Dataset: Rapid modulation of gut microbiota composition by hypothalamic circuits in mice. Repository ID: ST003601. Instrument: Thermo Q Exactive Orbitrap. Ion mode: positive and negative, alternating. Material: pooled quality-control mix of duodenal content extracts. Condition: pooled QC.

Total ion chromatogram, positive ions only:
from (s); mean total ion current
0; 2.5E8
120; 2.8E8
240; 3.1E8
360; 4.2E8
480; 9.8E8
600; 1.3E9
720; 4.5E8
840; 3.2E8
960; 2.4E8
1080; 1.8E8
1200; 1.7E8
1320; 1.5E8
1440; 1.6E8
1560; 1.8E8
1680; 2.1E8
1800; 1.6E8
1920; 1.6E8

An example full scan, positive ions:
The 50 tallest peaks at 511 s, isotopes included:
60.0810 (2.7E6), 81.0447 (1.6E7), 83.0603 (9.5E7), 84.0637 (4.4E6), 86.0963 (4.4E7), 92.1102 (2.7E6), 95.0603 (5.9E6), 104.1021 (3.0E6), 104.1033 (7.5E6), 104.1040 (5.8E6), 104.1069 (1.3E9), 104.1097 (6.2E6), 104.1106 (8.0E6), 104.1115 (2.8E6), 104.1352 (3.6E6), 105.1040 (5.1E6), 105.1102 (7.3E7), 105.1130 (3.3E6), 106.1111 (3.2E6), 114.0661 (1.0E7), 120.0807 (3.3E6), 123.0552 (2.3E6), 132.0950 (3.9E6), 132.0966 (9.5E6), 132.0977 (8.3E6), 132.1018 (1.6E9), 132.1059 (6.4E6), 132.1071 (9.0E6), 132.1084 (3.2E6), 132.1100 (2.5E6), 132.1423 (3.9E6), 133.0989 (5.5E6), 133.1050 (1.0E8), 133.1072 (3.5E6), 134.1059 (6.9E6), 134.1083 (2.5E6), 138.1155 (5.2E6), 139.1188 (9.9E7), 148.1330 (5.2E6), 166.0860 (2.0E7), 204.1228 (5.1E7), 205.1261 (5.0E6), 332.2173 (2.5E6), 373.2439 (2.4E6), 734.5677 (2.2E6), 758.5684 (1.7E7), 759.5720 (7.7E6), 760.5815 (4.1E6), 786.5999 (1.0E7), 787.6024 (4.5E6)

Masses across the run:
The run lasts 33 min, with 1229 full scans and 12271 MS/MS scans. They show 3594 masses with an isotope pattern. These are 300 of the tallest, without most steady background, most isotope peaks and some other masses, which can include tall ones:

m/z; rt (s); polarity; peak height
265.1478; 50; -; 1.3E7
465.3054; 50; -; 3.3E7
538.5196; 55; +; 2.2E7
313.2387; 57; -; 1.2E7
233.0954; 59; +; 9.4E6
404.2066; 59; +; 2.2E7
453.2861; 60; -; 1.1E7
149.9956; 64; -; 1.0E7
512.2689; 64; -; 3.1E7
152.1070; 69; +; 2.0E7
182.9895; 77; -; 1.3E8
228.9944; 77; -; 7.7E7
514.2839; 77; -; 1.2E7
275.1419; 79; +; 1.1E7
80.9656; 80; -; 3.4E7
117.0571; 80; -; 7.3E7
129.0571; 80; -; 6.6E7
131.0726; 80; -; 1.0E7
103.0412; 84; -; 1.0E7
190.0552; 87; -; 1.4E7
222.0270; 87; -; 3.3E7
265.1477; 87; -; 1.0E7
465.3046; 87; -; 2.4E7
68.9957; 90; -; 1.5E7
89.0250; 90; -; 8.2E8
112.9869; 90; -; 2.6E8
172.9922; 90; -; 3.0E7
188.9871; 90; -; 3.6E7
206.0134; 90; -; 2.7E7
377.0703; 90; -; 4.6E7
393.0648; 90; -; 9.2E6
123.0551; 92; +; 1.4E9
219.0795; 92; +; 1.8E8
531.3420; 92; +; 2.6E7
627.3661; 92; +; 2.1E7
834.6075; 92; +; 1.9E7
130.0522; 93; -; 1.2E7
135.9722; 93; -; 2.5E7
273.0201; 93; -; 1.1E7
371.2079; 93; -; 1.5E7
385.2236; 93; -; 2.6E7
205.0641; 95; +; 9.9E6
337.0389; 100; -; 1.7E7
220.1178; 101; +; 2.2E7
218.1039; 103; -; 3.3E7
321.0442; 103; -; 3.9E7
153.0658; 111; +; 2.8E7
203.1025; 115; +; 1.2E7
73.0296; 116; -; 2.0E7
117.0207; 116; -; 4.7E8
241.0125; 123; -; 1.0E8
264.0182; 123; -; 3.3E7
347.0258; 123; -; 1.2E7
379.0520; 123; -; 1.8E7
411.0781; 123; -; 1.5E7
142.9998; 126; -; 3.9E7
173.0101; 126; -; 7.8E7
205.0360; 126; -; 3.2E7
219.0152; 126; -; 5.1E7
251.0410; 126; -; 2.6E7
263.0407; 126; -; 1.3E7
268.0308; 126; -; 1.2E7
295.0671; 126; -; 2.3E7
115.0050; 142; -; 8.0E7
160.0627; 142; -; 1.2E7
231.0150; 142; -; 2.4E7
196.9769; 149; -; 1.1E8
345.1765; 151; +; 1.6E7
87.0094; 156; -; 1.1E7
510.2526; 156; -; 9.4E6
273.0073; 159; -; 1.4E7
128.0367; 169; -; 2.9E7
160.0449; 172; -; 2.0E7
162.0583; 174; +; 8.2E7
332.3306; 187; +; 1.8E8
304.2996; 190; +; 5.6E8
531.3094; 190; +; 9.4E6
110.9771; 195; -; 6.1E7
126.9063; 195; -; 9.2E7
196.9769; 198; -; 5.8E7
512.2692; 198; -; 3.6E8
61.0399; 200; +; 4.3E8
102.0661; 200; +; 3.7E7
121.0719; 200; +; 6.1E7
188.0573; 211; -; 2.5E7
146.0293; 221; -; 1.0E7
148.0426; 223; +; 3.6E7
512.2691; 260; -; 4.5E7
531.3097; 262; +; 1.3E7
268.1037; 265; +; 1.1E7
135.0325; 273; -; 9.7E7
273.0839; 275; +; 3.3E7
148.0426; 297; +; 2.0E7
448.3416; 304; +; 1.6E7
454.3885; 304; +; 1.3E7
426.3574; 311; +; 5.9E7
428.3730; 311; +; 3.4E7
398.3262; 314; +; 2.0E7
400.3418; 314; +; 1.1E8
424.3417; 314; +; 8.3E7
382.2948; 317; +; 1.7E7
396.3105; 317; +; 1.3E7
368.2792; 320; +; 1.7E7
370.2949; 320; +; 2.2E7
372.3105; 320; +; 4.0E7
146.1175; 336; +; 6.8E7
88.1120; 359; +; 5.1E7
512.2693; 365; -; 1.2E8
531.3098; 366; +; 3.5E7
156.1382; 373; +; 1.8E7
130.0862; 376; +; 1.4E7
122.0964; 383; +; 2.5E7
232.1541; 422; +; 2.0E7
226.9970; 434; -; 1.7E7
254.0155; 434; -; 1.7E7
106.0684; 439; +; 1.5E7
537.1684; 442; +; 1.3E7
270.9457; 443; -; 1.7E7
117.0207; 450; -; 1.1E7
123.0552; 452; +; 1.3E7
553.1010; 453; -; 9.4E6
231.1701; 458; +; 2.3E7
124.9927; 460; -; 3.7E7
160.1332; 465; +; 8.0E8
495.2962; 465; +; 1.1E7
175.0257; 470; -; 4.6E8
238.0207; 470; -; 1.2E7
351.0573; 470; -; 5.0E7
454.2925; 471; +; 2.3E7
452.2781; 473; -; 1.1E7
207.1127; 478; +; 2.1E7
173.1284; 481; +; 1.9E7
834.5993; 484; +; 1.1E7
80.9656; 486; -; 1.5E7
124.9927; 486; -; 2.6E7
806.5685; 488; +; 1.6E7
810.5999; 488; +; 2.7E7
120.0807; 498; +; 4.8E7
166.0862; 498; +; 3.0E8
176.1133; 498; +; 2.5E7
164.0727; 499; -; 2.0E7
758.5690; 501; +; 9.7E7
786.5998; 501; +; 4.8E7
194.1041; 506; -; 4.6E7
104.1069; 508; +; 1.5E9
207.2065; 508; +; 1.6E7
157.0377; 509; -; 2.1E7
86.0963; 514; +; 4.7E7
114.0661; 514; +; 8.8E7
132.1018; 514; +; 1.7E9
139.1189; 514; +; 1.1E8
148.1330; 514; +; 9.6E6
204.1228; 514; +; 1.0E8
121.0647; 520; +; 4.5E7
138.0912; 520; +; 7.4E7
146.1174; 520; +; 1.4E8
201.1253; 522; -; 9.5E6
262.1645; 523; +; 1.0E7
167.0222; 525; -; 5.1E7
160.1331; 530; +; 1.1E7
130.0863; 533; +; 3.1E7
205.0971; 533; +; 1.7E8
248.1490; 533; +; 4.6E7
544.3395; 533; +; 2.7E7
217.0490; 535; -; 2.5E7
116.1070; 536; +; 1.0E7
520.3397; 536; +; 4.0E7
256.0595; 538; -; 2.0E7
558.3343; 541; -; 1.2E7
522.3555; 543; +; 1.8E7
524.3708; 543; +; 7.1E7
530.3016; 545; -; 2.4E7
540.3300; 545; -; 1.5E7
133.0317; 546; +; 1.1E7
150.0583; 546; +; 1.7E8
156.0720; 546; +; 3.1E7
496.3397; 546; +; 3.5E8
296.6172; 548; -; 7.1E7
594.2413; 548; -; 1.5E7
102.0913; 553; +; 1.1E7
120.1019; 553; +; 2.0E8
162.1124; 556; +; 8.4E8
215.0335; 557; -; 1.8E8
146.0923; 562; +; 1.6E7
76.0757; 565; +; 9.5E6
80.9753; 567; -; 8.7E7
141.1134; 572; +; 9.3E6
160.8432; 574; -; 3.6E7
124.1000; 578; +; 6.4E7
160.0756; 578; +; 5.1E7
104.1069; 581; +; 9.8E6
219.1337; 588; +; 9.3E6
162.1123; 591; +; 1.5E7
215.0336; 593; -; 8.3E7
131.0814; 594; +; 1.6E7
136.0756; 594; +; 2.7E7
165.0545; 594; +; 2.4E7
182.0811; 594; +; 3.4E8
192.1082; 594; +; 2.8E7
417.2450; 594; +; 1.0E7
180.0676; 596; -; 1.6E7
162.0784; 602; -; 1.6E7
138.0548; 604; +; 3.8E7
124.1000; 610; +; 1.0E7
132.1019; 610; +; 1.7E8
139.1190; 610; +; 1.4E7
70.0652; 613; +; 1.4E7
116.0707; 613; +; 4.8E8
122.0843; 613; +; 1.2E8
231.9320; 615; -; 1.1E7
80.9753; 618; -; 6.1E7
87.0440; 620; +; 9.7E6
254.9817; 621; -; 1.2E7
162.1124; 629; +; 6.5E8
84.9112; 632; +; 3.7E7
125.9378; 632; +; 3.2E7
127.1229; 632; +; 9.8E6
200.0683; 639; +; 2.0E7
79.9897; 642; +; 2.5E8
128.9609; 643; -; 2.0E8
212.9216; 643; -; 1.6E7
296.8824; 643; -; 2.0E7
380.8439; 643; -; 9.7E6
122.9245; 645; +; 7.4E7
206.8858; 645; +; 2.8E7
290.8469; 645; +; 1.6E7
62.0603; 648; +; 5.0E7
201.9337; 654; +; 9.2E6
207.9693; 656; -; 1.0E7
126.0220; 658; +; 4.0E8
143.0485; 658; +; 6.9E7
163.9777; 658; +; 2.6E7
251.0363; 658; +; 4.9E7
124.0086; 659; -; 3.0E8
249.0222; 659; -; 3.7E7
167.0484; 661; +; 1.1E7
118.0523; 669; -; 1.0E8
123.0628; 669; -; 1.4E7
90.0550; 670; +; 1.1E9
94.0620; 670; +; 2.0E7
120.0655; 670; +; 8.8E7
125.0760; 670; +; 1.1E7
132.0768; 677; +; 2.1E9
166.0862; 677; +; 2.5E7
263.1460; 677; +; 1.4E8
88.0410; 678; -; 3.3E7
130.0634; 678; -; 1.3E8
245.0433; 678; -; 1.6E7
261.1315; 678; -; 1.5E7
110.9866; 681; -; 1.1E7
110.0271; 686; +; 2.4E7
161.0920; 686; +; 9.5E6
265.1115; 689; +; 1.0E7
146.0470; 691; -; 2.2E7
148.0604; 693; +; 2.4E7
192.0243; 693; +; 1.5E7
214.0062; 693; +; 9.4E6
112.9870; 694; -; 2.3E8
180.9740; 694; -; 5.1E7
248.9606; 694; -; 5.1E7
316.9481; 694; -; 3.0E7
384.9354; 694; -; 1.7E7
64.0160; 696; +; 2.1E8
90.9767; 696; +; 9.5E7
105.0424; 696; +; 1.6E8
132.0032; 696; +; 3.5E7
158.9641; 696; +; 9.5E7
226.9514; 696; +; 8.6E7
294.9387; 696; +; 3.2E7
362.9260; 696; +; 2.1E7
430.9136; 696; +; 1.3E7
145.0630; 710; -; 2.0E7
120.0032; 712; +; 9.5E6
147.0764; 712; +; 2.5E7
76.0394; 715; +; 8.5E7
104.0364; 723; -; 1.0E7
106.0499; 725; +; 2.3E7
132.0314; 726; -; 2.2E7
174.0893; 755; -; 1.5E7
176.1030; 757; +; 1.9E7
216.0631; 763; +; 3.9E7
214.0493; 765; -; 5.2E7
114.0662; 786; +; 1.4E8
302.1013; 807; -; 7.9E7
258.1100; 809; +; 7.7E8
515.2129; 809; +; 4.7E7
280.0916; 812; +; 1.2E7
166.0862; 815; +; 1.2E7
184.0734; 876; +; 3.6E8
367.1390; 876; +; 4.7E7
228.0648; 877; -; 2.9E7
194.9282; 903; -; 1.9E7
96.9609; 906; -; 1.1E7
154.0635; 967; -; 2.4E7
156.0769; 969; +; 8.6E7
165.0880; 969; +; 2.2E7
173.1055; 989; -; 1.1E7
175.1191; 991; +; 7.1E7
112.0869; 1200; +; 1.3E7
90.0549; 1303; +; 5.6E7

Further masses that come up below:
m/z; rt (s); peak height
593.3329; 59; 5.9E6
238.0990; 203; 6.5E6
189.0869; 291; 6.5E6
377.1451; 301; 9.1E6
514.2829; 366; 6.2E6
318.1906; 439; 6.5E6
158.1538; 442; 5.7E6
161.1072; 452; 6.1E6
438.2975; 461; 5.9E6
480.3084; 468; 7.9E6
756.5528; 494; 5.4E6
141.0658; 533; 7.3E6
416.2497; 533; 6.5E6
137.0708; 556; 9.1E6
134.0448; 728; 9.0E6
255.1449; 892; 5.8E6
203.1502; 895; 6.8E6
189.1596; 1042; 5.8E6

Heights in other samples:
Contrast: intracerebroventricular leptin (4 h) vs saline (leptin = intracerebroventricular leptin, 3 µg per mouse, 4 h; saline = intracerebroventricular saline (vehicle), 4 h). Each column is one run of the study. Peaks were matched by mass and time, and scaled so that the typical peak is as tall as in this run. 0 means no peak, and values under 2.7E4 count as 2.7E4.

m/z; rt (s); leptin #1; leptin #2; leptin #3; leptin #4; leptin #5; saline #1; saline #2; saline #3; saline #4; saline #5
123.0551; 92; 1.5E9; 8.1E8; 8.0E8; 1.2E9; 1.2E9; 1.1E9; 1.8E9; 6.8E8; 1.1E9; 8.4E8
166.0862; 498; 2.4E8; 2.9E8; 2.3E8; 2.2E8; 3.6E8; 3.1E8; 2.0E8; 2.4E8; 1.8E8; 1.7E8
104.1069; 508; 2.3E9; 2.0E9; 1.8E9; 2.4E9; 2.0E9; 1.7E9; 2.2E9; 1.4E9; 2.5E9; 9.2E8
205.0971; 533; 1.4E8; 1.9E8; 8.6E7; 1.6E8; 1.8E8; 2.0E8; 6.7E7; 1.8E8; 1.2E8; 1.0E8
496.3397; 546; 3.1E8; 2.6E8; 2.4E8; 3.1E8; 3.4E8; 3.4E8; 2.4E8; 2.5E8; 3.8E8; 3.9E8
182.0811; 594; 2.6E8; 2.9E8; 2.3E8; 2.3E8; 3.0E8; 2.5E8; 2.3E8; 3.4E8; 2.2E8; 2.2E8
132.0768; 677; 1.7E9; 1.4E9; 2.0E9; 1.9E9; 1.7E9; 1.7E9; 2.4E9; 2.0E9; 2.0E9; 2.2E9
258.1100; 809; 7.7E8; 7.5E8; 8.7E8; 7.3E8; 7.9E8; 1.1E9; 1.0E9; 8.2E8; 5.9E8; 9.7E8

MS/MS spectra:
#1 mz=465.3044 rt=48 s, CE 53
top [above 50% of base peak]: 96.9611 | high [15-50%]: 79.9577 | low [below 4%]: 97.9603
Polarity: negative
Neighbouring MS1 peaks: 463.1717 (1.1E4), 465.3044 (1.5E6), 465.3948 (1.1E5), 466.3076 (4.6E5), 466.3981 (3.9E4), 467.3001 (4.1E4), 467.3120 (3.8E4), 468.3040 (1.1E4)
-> Likely cholesterol sulfate, CC(C)CCCC(C)C1CCC2C3CC=C4CC(OS(=O)(=O)O)CCC4(C)C3CCC12C or a close isomer (C27H46O4S, [M-H]-). Confidence 0.79. Class: Steroids and steroid derivatives. This scan alone may not settle the call.
Candidates for C27H46O4S [M-H]-, with the chance of each:
  46% cholesterol sulfate, CC(C)CCCC(C)C1CCC2C3CC=C4CC(OS(=O)(=O)O)CCC4(C)C3CCC12C
  54% other
Annotated peaks:
  96.9611 HO4S-

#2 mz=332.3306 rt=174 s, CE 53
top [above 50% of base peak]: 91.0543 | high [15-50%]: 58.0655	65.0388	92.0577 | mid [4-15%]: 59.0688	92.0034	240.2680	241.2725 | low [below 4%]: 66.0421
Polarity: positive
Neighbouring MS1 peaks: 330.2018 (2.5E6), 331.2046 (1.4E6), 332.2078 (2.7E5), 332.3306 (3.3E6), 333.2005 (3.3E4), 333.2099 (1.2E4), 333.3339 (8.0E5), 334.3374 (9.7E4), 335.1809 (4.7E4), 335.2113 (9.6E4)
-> Benzyl-dimethyl-tetradecylammonium, CCCCCCCCCCCCCC[N+](C)(C)Cc1ccccc1 or a close isomer (C23H42N, [M]+). Confidence 0.95.
Annotated peaks:
  58.0655 C3H8N+
  65.0388 C5H5+
  91.0543 C7H7+
  240.2680 C16H34N+ (C7H8 lost)

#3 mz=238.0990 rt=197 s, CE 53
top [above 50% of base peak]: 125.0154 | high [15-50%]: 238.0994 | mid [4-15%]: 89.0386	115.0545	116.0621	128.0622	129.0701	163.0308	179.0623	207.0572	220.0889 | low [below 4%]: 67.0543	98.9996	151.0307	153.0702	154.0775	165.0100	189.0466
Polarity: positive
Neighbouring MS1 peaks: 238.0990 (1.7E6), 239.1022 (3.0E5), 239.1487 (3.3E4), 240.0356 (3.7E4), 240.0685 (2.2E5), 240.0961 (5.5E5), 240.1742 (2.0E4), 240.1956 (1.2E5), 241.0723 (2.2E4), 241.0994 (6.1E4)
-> Putatively Ketamine (C13H16ClNO, [M+H]+): N(C)C1(c2ccccc2Cl)CCCCC1=O.
Annotated peaks:
  67.0543 C5H7+
  115.0545 C9H7+
  125.0154 C7H6Cl+ chlorobenzyl
  129.0701 C10H9+
  151.0307 C9H8Cl+ (C4H9NO lost)
  163.0308 C10H8Cl+ (C3H9NO lost)
  165.0100 C9H6ClO+ (C4H11N lost)
  179.0623 C11H12Cl+ (C2H5NO lost)
  189.0466 C12H10Cl+
  207.0572 C12H12ClO+ (CH5N lost)
  220.0889 C13H15ClN+ (H2O lost)
  238.0994 C13H17ClNO+ precursor

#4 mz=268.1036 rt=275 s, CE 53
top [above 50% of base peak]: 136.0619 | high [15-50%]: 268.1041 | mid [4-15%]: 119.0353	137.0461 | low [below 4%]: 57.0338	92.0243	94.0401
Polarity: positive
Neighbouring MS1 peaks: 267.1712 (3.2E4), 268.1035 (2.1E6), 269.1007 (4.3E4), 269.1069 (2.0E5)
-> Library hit: Adenosine; C10H13N5O4; [M+H]+; Nc1ncnc2c1ncn2C1OC(CO)C(O)C1O.
Annotated peaks:
  57.0338 C3H5O+
  92.0243 C4H2N3+
  94.0401 C4H4N3+
  119.0353 C5H3N4+
  136.0619 C5H6N5+ protonated adenine
  137.0461 C5H5N4O+
  268.1041 C10H14N5O4+ precursor

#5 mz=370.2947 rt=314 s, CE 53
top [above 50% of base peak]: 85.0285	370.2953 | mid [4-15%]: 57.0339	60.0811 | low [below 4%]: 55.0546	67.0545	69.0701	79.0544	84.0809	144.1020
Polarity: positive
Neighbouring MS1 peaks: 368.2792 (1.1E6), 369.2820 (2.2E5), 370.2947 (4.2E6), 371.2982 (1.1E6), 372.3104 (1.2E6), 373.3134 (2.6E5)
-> Fragments are those of a acylcarnitine. Mass fits CAR 14:1, C21H39NO4, as [M+H]+.
Annotated peaks:
  57.0339 C3H5O+
  60.0811 C3H10N+
  85.0285 C4H5O2+
  370.2953 C21H40NO4+ precursor

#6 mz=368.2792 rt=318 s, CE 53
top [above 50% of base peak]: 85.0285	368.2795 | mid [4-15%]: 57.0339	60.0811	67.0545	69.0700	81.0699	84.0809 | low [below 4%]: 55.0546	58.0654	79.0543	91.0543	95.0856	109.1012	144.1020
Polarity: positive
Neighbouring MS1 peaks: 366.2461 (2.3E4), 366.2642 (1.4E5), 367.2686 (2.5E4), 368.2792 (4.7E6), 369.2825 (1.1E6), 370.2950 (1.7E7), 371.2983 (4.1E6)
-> CAR 14:2, C21H37NO4, [M+H]+; acylcarnitine by its class-specific fragments.
Annotated peaks:
  57.0339 C3H5O+
  60.0811 C3H10N+
  67.0545 C5H7+
  69.0700 C5H9+
  81.0699 C6H9+
  84.0809 C5H10N+
  85.0285 C4H5O2+
  368.2795 C21H38NO4+ precursor

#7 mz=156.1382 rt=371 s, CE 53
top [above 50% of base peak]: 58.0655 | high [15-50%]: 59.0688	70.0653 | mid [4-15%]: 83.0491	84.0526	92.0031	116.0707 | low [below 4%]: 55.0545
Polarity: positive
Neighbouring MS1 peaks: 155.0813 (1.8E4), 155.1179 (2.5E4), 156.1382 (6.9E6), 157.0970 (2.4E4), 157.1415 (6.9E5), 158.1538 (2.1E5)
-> Likely Triacetonamine, CC1(C)CC(=O)CC(C)(C)N1 (C9H17NO, [M+H]+). Confidence 0.86.
Candidates for C9H17NO [M+H]+, with the chance of each:
  86% Triacetonamine, CC1(C)CC(=O)CC(C)(C)N1
  14% other
Annotated peaks:
  58.0655 C3H8N+ (C6H10O lost)
  70.0653 C4H8N+ (C5H10O lost)
  83.0491 C5H7O+ (C4H11N lost)

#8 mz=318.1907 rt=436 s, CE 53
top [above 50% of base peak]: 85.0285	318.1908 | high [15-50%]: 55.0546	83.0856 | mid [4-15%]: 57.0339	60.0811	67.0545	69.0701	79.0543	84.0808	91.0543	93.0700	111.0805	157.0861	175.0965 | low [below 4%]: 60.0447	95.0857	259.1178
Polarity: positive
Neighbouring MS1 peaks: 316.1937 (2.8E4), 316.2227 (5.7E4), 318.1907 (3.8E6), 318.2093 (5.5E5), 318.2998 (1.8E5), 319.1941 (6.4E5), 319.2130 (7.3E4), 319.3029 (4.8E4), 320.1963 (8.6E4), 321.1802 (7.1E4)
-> Fragments are those of a acylcarnitine. Mass fits CAR 8:1;O2, C15H27NO6, as [M+H]+. The places of the oxygens and of any double bond are not determined.
Annotated peaks:
  55.0546 C4H7+
  57.0339 C3H5O+
  60.0811 C3H10N+
  67.0545 C5H7+
  69.0701 C5H9+
  79.0543 C6H7+
  83.0856 C6H11+
  84.0808 C5H10N+
  85.0285 C4H5O2+
  91.0543 C7H7+
  93.0700 C7H9+
  111.0805 C7H11O+
  157.0861 C8H13O3+
  175.0965 C8H15O4+
  318.1908 C15H28NO6+ precursor

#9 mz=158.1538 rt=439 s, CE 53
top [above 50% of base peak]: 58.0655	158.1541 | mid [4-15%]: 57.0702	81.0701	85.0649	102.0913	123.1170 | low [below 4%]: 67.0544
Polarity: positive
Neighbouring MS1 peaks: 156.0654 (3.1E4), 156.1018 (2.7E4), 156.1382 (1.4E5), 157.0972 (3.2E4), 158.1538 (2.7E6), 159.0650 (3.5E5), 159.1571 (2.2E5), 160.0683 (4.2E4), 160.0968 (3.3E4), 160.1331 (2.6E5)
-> Likely 2,2,6,6-Tetramethyl-4-piperidinol, CC1(C)CC(O)CC(C)(C)N1 (C9H19NO, [M+H]+). Confidence 0.76.
Candidates for C9H19NO [M+H]+, with the chance of each:
  76% 2,2,6,6-Tetramethyl-4-piperidinol, CC1(C)CC(O)CC(C)(C)N1
  24% other
Annotated peaks:
  57.0702 C4H9+
  58.0655 C3H8N+
  81.0701 C6H9+
  85.0649 C5H9O+ (C4H11N lost)
  102.0913 C5H12NO+ (C4H8 lost)
  123.1170 C9H15+ (H2O + NH3 lost)
  158.1541 C9H20NO+ precursor

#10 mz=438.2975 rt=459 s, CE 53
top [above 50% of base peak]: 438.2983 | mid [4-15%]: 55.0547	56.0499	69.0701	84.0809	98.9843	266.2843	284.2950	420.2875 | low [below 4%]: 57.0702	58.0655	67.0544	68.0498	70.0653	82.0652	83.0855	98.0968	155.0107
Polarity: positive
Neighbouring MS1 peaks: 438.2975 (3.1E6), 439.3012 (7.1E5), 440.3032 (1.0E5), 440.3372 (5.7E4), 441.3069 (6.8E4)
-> A weak lead: LPE O-16:1, C21H44NO6P, [M+H]+. Confidence 0.80.
Annotated peaks:
  55.0547 C4H7+
  56.0499 C3H6N+
  57.0702 C4H9+
  58.0655 C3H8N+
  67.0544 C5H7+
  68.0498 C4H6N+
  69.0701 C5H9+
  70.0653 C4H8N+
  82.0652 C5H8N+
  83.0855 C6H11+
  84.0809 C5H10N+
  98.0968 C6H12N+
  98.9843 H4O4P+
  155.0107 C3H8O5P+
  266.2843 C18H36N+
  284.2950 C18H38NO+
  420.2875 C21H43NO5P+ (H2O lost)
  438.2983 C21H45NO6P+ precursor

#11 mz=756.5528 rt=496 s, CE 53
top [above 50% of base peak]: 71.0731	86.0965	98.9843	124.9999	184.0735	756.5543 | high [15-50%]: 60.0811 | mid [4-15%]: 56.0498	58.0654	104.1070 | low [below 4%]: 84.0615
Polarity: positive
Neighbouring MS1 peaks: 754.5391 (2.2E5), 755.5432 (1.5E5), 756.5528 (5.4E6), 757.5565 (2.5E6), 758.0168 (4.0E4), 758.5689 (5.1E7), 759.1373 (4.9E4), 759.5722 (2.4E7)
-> Fragments are those of a phosphatidylcholine. Mass fits PC 34:3, C42H78NO8P, as [M+H]+.
Annotated peaks:
  56.0498 C3H6N+
  58.0654 C3H8N+
  60.0811 C3H10N+
  86.0965 C5H12N+
  98.9843 H4O4P+
  104.1070 C5H14NO+
  124.9999 C2H6O4P+
  184.0735 C5H15NO4P+
  756.5543 C42H79NO8P+ precursor

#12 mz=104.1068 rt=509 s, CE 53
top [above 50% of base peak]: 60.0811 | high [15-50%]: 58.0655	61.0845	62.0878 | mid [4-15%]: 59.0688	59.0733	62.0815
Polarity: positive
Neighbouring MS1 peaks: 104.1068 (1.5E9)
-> Choline, C[N+](C)(C)CCO; C5H14NO, [M]+. No standard was run. Confidence 0.94.
Candidates for C5H14NO [M]+, with the chance of each:
  94% Choline, C[N+](C)(C)CCO
  6% other
Annotated peaks:
  58.0655 C3H8N+ dimethyliminium
  60.0811 C3H10N+ protonated trimethylamine

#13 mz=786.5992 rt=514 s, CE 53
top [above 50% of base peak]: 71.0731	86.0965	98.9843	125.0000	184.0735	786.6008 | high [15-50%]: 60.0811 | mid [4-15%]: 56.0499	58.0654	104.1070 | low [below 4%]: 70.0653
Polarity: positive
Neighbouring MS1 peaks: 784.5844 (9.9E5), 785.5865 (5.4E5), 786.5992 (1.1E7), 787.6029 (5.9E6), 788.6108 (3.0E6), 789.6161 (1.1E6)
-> phosphatidylcholine; PC 36:2; C44H84NO8P; [M+H]+.
Annotated peaks:
  56.0499 C3H6N+
  58.0654 C3H8N+
  60.0811 C3H10N+
  86.0965 C5H12N+
  98.9843 H4O4P+
  104.1070 C5H14NO+
  125.0000 C2H6O4P+
  184.0735 C5H15NO4P+
  786.6008 C44H85NO8P+ precursor

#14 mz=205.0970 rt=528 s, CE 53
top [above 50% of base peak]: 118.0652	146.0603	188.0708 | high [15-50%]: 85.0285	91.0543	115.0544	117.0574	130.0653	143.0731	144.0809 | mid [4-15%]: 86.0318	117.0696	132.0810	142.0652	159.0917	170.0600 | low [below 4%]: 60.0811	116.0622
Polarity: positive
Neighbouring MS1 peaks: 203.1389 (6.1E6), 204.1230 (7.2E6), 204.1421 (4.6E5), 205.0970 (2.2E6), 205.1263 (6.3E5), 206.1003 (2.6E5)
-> Tryptophan, C11H12N2O2, [M+H]+, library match (level 2). SMILES C(N)(Cc1c[nH]c2ccccc12)C(=O)O.
Annotated peaks:
  91.0543 C7H7+
  115.0544 C9H7+ (C2H6N2O2 lost)
  117.0574 C8H7N+•
  118.0652 C8H8N+ from *c1c[nH]c2ccccc12
  130.0653 C9H8N+ indolylmethyl (quinolinium)
  132.0810 C9H10N+ from *Cc1c[nH]c2ccccc12
  142.0652 C10H8N+ (CH5NO2 lost)
  143.0731 C10H9N+•
  144.0809 C10H10N+ (CH3NO2 lost)
  146.0603 C9H8NO+ (C2H5NO lost)
  159.0917 C10H11N2+ tryptophan immonium
  170.0600 C11H8NO+ (H2O + NH3 lost)
  188.0708 C11H10NO2+ (NH3 lost)

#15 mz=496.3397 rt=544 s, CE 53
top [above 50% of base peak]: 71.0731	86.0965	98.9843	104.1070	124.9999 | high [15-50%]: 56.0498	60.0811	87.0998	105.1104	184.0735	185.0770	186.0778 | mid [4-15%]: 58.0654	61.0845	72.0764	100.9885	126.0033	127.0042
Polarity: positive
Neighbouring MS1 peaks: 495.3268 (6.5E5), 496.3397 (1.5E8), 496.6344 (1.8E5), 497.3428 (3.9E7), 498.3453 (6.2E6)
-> [M+H]+ of LPC 16:0, C24H50NO7P (rule-based lipid annotation).
Annotated peaks:
  56.0498 C3H6N+
  58.0654 C3H8N+
  60.0811 C3H10N+
  86.0965 C5H12N+
  98.9843 H4O4P+
  104.1070 C5H14NO+
  124.9999 C2H6O4P+
  184.0735 C5H15NO4P+

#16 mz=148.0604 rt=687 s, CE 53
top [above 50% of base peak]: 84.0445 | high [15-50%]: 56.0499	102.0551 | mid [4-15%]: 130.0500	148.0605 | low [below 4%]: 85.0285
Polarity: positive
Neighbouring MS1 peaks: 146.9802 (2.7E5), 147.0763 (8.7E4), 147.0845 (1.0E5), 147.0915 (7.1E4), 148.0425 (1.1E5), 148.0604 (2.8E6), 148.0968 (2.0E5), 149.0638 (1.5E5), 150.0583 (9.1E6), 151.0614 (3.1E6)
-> glutamic acid, NC(CCC(=O)O)C(=O)O; C5H9NO4, [M+H]+. No standard was run. Confidence 0.93.
Candidates for C5H9NO4 [M+H]+, with the chance of each:
  93% glutamic acid, NC(CCC(=O)O)C(=O)O
  7% other
Annotated peaks:
  56.0499 C3H6N+ (C2H4O4 lost)
  84.0445 C4H6NO+ (CH2O2 + H2O lost)
  102.0551 C4H8NO2+ (CH2O2 lost)
  130.0500 C5H8NO3+ (H2O lost)
  148.0605 C5H10NO4+ precursor

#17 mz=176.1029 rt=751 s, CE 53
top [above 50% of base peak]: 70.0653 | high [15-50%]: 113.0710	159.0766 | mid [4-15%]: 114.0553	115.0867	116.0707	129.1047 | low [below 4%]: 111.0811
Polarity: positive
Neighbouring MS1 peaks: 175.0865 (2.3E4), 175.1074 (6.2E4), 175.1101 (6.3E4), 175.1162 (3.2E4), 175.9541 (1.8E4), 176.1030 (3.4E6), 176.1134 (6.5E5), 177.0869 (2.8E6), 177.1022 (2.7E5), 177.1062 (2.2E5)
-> Putatively Citrulline (C6H13N3O3, [M+H]+): C(N)(=O)NCCCC(N)C(=O)O.
Annotated peaks:
  70.0653 C4H8N+
  113.0710 C5H9N2O+ (CH5NO2 lost)
  114.0553 C5H8NO2+ (CH6N2O lost)
  115.0867 C5H11N2O+ (CH3NO2 lost)
  116.0707 C5H10NO2+ from *CCCC(N)C(=O)O
  159.0766 C6H11N2O3+ (NH3 lost)

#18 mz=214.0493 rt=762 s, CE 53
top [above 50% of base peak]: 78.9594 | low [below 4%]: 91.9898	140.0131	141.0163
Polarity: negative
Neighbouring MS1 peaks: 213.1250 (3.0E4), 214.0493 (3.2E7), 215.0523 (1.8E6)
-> Likely glycerol-3-phosphoethanolamine, NCCOP(=O)(O)OCC(O)CO (C5H14NO6P, [M-H]-). Confidence 0.76.
Candidates for C5H14NO6P [M-H]-, with the chance of each:
  76% glycerol-3-phosphoethanolamine, NCCOP(=O)(O)OCC(O)CO
  3% NCCOP(=O)(O)OC(CO)CO (in silico)
  21% other
Annotated peaks:
  78.9594 O3P- metaphosphate

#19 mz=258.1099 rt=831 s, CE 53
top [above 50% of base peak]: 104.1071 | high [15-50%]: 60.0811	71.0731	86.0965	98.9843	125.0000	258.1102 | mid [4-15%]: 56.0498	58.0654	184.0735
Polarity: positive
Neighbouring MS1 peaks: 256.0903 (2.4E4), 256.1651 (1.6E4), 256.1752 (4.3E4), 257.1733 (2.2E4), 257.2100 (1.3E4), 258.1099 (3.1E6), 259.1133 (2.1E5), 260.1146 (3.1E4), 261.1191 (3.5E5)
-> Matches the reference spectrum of Glycero-3-phosphocholine. Formula C8H21NO6P, ion [M]+, structure C[N+](C)(C)CCOP(=O)(O)OCC(O)CO.
Annotated peaks:
  56.0498 C3H6N+
  58.0654 C3H8N+
  60.0811 C3H10N+
  86.0965 C5H12N+
  98.9843 H4O4P+
  104.1071 C5H14NO+
  125.0000 C2H6O4P+
  184.0735 C5H15NO4P+ (C3H6O2 lost)
  258.1102 C8H21NO6P+ precursor

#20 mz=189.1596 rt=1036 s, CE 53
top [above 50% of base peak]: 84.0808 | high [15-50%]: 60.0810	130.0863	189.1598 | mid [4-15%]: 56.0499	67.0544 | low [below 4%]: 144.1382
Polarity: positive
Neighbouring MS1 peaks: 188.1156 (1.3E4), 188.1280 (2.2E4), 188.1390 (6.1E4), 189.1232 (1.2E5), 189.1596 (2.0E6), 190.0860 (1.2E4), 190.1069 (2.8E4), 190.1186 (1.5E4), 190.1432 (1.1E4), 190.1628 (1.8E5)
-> C9H20N2O2, seen as [M+H]+. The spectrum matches Nepsilon,nepsilon,nepsilon-trimethyllysine, C[N+](C)(C)CCCCC(N)C(=O)[O-] (MSI level 2).
Annotated peaks:
  56.0499 C3H6N+
  60.0810 C3H10N+ protonated trimethylamine
  67.0544 C5H7+
  84.0808 C5H10N+
  130.0863 C6H12NO2+ (C3H9N lost)
  144.1382 C8H18NO+ (CH3NO lost)
  189.1598 C9H21N2O2+ precursor

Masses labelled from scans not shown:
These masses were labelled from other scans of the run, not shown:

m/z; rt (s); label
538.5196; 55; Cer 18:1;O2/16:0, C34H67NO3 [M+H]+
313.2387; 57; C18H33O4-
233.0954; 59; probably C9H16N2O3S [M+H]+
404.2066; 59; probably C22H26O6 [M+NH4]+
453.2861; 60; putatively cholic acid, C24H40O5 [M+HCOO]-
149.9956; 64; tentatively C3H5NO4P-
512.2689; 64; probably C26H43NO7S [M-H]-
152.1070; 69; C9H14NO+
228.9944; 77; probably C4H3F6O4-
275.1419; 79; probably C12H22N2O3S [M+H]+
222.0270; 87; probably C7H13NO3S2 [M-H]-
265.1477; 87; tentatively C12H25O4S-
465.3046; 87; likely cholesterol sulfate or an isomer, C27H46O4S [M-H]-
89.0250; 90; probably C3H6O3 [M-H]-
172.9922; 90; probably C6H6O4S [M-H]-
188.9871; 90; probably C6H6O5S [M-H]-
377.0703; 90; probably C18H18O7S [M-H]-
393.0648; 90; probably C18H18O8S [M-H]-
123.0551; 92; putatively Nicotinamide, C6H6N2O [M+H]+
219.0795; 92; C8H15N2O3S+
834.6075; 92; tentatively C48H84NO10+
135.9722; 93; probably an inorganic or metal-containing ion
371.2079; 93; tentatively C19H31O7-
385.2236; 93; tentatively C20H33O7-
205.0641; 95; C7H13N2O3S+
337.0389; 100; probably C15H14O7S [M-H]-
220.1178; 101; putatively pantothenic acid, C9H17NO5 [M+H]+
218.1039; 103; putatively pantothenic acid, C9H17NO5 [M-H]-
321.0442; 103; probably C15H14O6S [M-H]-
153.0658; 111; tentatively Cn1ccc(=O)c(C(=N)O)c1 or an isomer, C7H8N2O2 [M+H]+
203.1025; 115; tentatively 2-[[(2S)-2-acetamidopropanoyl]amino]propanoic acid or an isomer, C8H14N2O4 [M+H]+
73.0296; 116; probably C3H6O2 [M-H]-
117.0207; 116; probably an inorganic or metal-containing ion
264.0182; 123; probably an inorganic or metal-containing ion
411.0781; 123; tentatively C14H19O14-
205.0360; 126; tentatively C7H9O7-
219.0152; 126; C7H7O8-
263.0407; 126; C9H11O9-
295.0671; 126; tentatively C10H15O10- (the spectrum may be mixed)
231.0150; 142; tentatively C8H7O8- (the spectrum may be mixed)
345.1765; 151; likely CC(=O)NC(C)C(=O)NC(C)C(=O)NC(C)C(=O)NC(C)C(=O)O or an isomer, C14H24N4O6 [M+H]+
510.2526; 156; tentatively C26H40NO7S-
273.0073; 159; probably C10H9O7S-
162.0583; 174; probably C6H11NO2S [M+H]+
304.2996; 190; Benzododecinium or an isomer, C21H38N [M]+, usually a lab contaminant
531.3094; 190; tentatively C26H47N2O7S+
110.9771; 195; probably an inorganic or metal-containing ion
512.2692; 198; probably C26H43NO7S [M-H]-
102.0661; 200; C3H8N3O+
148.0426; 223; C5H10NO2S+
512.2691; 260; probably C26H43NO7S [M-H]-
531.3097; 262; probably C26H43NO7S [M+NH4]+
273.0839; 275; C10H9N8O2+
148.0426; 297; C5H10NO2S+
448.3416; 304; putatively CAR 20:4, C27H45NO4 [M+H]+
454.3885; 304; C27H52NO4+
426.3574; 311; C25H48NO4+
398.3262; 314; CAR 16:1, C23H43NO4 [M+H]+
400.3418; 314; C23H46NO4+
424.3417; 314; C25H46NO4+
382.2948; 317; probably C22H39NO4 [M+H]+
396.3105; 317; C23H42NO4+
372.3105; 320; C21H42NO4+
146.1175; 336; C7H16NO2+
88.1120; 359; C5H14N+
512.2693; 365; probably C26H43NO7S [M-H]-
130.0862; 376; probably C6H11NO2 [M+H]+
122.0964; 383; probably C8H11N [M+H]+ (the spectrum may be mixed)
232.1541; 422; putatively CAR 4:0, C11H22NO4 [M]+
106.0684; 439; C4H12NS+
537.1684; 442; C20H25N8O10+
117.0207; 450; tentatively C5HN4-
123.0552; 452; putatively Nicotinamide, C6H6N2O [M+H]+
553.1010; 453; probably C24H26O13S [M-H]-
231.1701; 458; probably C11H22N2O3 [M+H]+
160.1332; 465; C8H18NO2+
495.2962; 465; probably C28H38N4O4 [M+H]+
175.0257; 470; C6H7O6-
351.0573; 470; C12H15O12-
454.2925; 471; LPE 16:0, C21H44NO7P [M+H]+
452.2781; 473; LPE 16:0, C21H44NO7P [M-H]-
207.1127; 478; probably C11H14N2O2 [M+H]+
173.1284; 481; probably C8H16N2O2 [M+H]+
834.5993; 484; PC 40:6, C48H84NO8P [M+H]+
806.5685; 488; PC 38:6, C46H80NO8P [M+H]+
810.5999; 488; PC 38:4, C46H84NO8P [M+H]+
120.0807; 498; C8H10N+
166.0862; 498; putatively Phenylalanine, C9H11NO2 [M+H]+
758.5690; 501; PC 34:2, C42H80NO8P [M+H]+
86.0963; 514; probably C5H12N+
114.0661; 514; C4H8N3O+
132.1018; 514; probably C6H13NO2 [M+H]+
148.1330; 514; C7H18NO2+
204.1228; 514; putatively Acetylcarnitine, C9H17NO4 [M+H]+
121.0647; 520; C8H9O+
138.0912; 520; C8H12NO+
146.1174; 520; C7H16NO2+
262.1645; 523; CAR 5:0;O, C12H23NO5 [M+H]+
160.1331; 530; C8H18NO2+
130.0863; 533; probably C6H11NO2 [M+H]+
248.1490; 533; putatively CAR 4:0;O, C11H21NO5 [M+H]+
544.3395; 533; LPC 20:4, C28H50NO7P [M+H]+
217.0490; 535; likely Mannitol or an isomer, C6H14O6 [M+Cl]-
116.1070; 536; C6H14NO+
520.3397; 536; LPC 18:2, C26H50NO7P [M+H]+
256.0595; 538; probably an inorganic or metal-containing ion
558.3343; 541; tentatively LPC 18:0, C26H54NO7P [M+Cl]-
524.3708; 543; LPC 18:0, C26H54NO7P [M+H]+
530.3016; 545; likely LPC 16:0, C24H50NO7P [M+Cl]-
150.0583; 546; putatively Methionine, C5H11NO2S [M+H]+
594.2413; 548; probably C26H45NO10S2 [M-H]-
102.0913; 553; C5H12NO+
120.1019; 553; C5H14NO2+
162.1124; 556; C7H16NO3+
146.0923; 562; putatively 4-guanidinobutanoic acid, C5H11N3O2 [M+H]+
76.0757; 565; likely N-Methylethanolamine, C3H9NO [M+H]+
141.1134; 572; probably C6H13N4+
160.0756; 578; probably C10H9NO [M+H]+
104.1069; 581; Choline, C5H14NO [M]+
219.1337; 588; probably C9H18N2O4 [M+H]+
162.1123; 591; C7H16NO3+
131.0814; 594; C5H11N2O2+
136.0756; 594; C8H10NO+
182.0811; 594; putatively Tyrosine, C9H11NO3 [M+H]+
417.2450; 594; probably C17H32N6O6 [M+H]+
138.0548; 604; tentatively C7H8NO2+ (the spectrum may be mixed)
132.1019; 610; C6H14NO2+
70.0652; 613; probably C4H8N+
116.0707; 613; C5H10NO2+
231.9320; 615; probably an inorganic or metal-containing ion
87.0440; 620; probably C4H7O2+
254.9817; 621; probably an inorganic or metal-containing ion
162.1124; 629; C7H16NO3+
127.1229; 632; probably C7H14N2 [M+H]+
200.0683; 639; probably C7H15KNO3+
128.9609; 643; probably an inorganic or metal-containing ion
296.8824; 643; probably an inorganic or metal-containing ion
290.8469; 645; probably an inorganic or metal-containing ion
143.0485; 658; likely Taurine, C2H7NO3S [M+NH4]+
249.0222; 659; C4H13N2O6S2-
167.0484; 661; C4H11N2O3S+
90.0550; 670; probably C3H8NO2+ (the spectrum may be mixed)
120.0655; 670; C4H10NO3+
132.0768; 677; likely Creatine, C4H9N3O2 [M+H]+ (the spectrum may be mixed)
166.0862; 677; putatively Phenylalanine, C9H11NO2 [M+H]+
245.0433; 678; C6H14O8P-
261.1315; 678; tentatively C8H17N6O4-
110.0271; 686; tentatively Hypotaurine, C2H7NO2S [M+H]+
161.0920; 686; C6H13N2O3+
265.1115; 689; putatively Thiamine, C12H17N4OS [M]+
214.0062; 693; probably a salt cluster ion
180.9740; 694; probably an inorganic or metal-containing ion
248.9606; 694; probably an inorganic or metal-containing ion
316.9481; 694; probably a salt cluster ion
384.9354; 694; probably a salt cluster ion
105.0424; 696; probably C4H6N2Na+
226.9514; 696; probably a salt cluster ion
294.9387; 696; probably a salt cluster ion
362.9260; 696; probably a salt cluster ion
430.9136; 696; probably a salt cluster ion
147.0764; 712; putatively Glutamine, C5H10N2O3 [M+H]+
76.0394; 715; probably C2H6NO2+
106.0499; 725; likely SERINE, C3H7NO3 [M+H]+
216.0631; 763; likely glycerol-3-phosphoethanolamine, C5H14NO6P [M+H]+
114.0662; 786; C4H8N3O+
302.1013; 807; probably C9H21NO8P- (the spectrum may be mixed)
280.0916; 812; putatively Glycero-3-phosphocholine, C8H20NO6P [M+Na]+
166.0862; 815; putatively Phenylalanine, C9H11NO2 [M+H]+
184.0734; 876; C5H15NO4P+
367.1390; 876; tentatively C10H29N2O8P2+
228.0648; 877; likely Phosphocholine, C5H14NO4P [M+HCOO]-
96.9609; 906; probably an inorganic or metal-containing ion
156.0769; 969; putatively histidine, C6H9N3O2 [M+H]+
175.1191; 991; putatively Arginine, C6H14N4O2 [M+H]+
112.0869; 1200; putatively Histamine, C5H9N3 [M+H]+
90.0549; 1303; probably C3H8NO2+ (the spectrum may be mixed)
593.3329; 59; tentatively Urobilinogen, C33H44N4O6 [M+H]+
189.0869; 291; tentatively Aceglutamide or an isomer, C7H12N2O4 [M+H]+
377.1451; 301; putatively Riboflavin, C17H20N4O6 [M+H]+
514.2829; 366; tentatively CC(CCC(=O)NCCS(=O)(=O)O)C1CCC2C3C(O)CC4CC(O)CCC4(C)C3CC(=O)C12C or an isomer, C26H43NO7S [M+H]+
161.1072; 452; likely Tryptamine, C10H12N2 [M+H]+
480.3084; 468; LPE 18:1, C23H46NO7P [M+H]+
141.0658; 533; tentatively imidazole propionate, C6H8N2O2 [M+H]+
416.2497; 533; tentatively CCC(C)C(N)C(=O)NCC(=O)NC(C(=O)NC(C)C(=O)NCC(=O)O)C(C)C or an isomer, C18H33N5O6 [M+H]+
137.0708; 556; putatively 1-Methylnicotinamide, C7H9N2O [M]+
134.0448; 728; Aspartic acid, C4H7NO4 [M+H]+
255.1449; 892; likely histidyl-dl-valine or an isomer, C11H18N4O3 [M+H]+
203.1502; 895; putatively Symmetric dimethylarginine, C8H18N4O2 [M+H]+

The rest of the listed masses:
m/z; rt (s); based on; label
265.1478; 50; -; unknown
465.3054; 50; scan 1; likely cholesterol sulfate or an isomer, C27H46O4S [M-H]-
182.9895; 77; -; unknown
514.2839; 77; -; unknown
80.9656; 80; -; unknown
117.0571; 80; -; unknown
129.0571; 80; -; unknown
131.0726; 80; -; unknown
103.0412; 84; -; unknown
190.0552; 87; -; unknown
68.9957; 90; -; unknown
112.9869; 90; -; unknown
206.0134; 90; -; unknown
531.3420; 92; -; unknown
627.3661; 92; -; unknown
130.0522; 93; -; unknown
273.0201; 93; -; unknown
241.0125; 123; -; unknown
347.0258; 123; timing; probably [2M-H]- of the molecule that gives 219.0152 (C6H6O6)
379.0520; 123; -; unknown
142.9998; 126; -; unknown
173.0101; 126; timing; probably [M-H]- of the molecule that gives 219.0152 (C6H6O6)
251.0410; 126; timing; probably [M+HCOO]- of the molecule that gives 205.0360 (tentatively C7H10O7)
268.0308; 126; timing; probably [M+NO3]- of the molecule that gives 205.0360 (tentatively C7H10O7)
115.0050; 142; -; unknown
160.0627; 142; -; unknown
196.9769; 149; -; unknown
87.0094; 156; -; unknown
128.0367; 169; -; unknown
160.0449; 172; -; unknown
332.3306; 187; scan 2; Benzyl-dimethyl-tetradecylammonium or an isomer, C23H42N [M]+, usually a lab contaminant
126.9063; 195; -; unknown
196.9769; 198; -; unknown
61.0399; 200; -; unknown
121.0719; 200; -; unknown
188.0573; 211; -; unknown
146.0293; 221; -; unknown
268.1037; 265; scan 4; putatively Adenosine, C10H13N5O4 [M+H]+
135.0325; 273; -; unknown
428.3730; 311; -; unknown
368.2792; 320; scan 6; CAR 14:2, C21H37NO4 [M+H]+
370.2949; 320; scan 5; CAR 14:1, C21H39NO4 [M+H]+
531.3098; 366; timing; probably [M+NH4]+ of the molecule that gives 514.2829 (C26H43NO7S)
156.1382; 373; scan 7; likely Triacetonamine, C9H17NO [M+H]+, usually a lab contaminant
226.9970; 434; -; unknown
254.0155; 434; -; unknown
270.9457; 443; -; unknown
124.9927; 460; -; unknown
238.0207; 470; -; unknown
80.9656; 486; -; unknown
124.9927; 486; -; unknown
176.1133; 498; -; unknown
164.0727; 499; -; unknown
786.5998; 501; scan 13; PC 36:2, C44H84NO8P [M+H]+
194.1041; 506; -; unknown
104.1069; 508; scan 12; Choline, C5H14NO [M]+
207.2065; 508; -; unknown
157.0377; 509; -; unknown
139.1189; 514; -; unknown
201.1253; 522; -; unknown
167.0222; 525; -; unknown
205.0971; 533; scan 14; putatively Tryptophan, C11H12N2O2 [M+H]+
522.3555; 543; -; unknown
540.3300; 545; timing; probably [M+HCOO]- of the molecule that gives 530.3016 (likely LPC 16:0)
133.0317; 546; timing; probably [M+H-NH3]+ of the molecule that gives 150.0583 (putatively Methionine)
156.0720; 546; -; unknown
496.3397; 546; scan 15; LPC 16:0, C24H50NO7P [M+H]+
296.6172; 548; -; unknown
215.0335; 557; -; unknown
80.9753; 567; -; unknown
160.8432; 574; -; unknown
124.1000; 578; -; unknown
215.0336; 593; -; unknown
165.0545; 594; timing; probably [M+H-NH3]+ of the molecule that gives 182.0811 (putatively Tyrosine)
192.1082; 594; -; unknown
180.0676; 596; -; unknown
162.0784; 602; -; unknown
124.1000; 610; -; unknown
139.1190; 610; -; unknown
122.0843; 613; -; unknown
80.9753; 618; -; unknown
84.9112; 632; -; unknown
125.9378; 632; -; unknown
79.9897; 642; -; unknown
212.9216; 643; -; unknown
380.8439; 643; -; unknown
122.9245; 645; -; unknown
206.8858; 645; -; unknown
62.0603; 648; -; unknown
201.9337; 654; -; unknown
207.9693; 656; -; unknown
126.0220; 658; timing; probably [M+H]+ of the molecule that gives 143.0485 (likely Taurine)
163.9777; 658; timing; probably [M+K]+ of the molecule that gives 143.0485 (likely Taurine)
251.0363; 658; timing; probably [2M+H]+ of the molecule that gives 143.0485 (likely Taurine)
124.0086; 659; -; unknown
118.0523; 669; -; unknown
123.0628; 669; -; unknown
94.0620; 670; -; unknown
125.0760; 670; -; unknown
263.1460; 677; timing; probably [2M+H]+ of the molecule that gives 132.0768 (likely Creatine)
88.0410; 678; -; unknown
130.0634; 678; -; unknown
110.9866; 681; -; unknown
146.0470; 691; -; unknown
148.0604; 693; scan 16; glutamic acid, C5H9NO4 [M+H]+
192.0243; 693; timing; probably [M+2Na-H]+ of the molecule that gives 148.0604 (glutamic acid)
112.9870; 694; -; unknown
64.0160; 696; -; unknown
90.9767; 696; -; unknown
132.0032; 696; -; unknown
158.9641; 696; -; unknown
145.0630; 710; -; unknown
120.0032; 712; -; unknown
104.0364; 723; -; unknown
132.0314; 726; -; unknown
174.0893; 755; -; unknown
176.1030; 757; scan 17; putatively Citrulline, C6H13N3O3 [M+H]+
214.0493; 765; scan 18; likely glycerol-3-phosphoethanolamine, C5H14NO6P [M-H]-
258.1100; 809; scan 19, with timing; putatively Glycero-3-phosphocholine, C8H21NO6P [M]+, though it may just be [M+H]+ of the molecule that gives 280.0916 (putatively Glycero-3-phosphocholine)
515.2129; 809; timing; probably [2M+H]+ of the molecule that gives 280.0916 (putatively Glycero-3-phosphocholine)
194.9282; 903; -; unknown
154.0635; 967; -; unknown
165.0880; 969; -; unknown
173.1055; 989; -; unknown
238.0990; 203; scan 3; putatively Ketamine, C13H16ClNO [M+H]+
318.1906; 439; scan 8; CAR 8:1;O2, C15H27NO6 [M+H]+
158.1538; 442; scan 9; likely 2,2,6,6-Tetramethyl-4-piperidinol, C9H19NO [M+H]+, usually a lab contaminant
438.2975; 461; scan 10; tentatively LPE O-16:1, C21H44NO6P [M+H]+
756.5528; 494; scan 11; PC 34:3, C42H78NO8P [M+H]+
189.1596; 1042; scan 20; putatively Nepsilon,nepsilon,nepsilon-trimethyllysine, C9H20N2O2 [M+H]+

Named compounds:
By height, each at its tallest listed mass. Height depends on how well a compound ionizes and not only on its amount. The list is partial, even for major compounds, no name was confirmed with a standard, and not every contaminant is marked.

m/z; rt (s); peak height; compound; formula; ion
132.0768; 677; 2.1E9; likely Creatine (the spectrum may be mixed); C4H9N3O2; [M+H]+
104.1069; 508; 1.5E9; Choline; C5H14NO; [M]+
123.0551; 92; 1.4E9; putatively Nicotinamide; C6H6N2O; [M+H]+
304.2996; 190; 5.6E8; Benzododecinium or an isomer, usually a lab contaminant; C21H38N; [M]+
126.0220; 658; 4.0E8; likely Taurine; C2H7NO3S; probably [M+H]+
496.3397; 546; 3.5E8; LPC 16:0; C24H50NO7P; [M+H]+
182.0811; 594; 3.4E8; putatively Tyrosine; C9H11NO3; [M+H]+
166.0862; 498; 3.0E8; putatively Phenylalanine; C9H11NO2; [M+H]+
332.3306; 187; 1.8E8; Benzyl-dimethyl-tetradecylammonium or an isomer, usually a lab contaminant; C23H42N; [M]+
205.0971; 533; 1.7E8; putatively Tryptophan; C11H12N2O2; [M+H]+
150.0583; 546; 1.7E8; putatively Methionine; C5H11NO2S; [M+H]+
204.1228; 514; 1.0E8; putatively Acetylcarnitine; C9H17NO4; [M+H]+
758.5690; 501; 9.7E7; PC 34:2; C42H80NO8P; [M+H]+
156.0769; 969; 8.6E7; putatively histidine; C6H9N3O2; [M+H]+
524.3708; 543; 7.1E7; LPC 18:0; C26H54NO7P; [M+H]+
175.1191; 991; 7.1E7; putatively Arginine; C6H14N4O2; [M+H]+
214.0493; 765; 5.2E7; likely glycerol-3-phosphoethanolamine; C5H14NO6P; [M-H]-
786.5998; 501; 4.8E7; PC 36:2; C44H84NO8P; [M+H]+
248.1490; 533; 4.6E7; putatively CAR 4:0;O; C11H21NO5; [M+H]+
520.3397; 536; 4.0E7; LPC 18:2; C26H50NO7P; [M+H]+
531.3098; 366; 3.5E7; tentatively CC(CCC(=O)NCCS(=O)(=O)O)C1CCC2C3C(O)CC4CC(O)CCC4(C)C3CC(=O)C12C or an isomer; C26H43NO7S; probably [M+NH4]+
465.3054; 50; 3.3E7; likely cholesterol sulfate or an isomer; C27H46O4S; [M-H]-
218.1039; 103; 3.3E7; putatively pantothenic acid; C9H17NO5; [M-H]-
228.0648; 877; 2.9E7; likely Phosphocholine; C5H14NO4P; [M+HCOO]-
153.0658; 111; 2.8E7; tentatively Cn1ccc(=O)c(C(=N)O)c1 or an isomer; C7H8N2O2; [M+H]+
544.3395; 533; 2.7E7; LPC 20:4; C28H50NO7P; [M+H]+
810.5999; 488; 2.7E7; PC 38:4; C46H84NO8P; [M+H]+
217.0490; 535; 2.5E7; likely Mannitol or an isomer; C6H14O6; [M+Cl]-
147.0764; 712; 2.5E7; putatively Glutamine; C5H10N2O3; [M+H]+
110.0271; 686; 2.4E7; tentatively Hypotaurine; C2H7NO2S; [M+H]+
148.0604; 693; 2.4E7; glutamic acid; C5H9NO4; [M+H]+
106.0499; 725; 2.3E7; likely SERINE; C3H7NO3; [M+H]+
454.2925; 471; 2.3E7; LPE 16:0; C21H44NO7P; [M+H]+
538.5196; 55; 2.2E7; Cer 18:1;O2/16:0; C34H67NO3; [M+H]+
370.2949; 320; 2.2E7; CAR 14:1; C21H39NO4; [M+H]+
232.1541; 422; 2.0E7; putatively CAR 4:0; C11H22NO4; [M]+
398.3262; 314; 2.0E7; CAR 16:1; C23H43NO4; [M+H]+
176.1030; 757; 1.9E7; putatively Citrulline; C6H13N3O3; [M+H]+
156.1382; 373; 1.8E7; likely Triacetonamine, usually a lab contaminant; C9H17NO; [M+H]+
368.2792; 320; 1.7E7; CAR 14:2; C21H37NO4; [M+H]+
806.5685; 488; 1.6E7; PC 38:6; C46H80NO8P; [M+H]+
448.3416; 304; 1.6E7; putatively CAR 20:4; C27H45NO4; [M+H]+
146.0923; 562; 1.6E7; putatively 4-guanidinobutanoic acid; C5H11N3O2; [M+H]+
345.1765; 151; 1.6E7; likely CC(=O)NC(C)C(=O)NC(C)C(=O)NC(C)C(=O)NC(C)C(=O)O or an isomer; C14H24N4O6; [M+H]+
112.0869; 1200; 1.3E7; putatively Histamine; C5H9N3; [M+H]+
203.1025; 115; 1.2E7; tentatively 2-[[(2S)-2-acetamidopropanoyl]amino]propanoic acid or an isomer; C8H14N2O4; [M+H]+
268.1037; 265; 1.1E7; putatively Adenosine; C10H13N5O4; [M+H]+
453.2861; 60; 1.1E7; putatively cholic acid; C24H40O5; [M+HCOO]-
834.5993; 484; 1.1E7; PC 40:6; C48H84NO8P; [M+H]+
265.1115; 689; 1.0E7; putatively Thiamine; C12H17N4OS; [M]+
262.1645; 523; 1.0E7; CAR 5:0;O; C12H23NO5; [M+H]+
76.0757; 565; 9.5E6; likely N-Methylethanolamine; C3H9NO; [M+H]+
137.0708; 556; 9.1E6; putatively 1-Methylnicotinamide; C7H9N2O; [M]+
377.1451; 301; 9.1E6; putatively Riboflavin; C17H20N4O6; [M+H]+
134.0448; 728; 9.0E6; Aspartic acid; C4H7NO4; [M+H]+
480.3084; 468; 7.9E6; LPE 18:1; C23H46NO7P; [M+H]+
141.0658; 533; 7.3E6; tentatively imidazole propionate; C6H8N2O2; [M+H]+
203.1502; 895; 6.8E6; putatively Symmetric dimethylarginine; C8H18N4O2; [M+H]+
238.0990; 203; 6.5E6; putatively Ketamine; C13H16ClNO; [M+H]+
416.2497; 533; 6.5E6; tentatively CCC(C)C(N)C(=O)NCC(=O)NC(C(=O)NC(C)C(=O)NCC(=O)O)C(C)C or an isomer; C18H33N5O6; [M+H]+
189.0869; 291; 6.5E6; tentatively Aceglutamide or an isomer; C7H12N2O4; [M+H]+
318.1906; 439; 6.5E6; CAR 8:1;O2; C15H27NO6; [M+H]+
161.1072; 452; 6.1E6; likely Tryptamine; C10H12N2; [M+H]+
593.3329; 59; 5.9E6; tentatively Urobilinogen; C33H44N4O6; [M+H]+
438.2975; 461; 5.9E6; tentatively LPE O-16:1; C21H44NO6P; [M+H]+
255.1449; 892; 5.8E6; likely histidyl-dl-valine or an isomer; C11H18N4O3; [M+H]+
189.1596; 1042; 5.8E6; putatively Nepsilon,nepsilon,nepsilon-trimethyllysine; C9H20N2O2; [M+H]+
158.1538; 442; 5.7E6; likely 2,2,6,6-Tetramethyl-4-piperidinol, usually a lab contaminant; C9H19NO; [M+H]+
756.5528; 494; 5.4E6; PC 34:3; C42H78NO8P; [M+H]+

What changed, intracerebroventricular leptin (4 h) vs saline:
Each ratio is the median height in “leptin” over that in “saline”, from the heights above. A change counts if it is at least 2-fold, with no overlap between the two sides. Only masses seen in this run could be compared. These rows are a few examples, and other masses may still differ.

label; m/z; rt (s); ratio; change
putatively Tryptophan, C11H12N2O2 [M+H]+; 205.0971; 533; 1.3; no clear change
putatively Phenylalanine, C9H11NO2 [M+H]+; 166.0862; 498; 1.2; no clear change
Choline, C5H14NO [M]+; 104.1069; 508; 1.2; no clear change
putatively Tyrosine, C9H11NO3 [M+H]+; 182.0811; 594; 1.1; no clear change
putatively Nicotinamide, C6H6N2O [M+H]+; 123.0551; 92; 1.1; no clear change
LPC 16:0, C24H50NO7P [M+H]+; 496.3397; 546; 0.91; no clear change
likely Creatine, C4H9N3O2 [M+H]+ (the spectrum may be mixed); 132.0768; 677; 0.85; no clear change
putatively Glycero-3-phosphocholine, C8H21NO6P [M]+, though it may just be [M+H]+ of the molecule that gives 280.0916 (putatively Glycero-3-phosphocholine); 258.1100; 809; 0.79; no clear change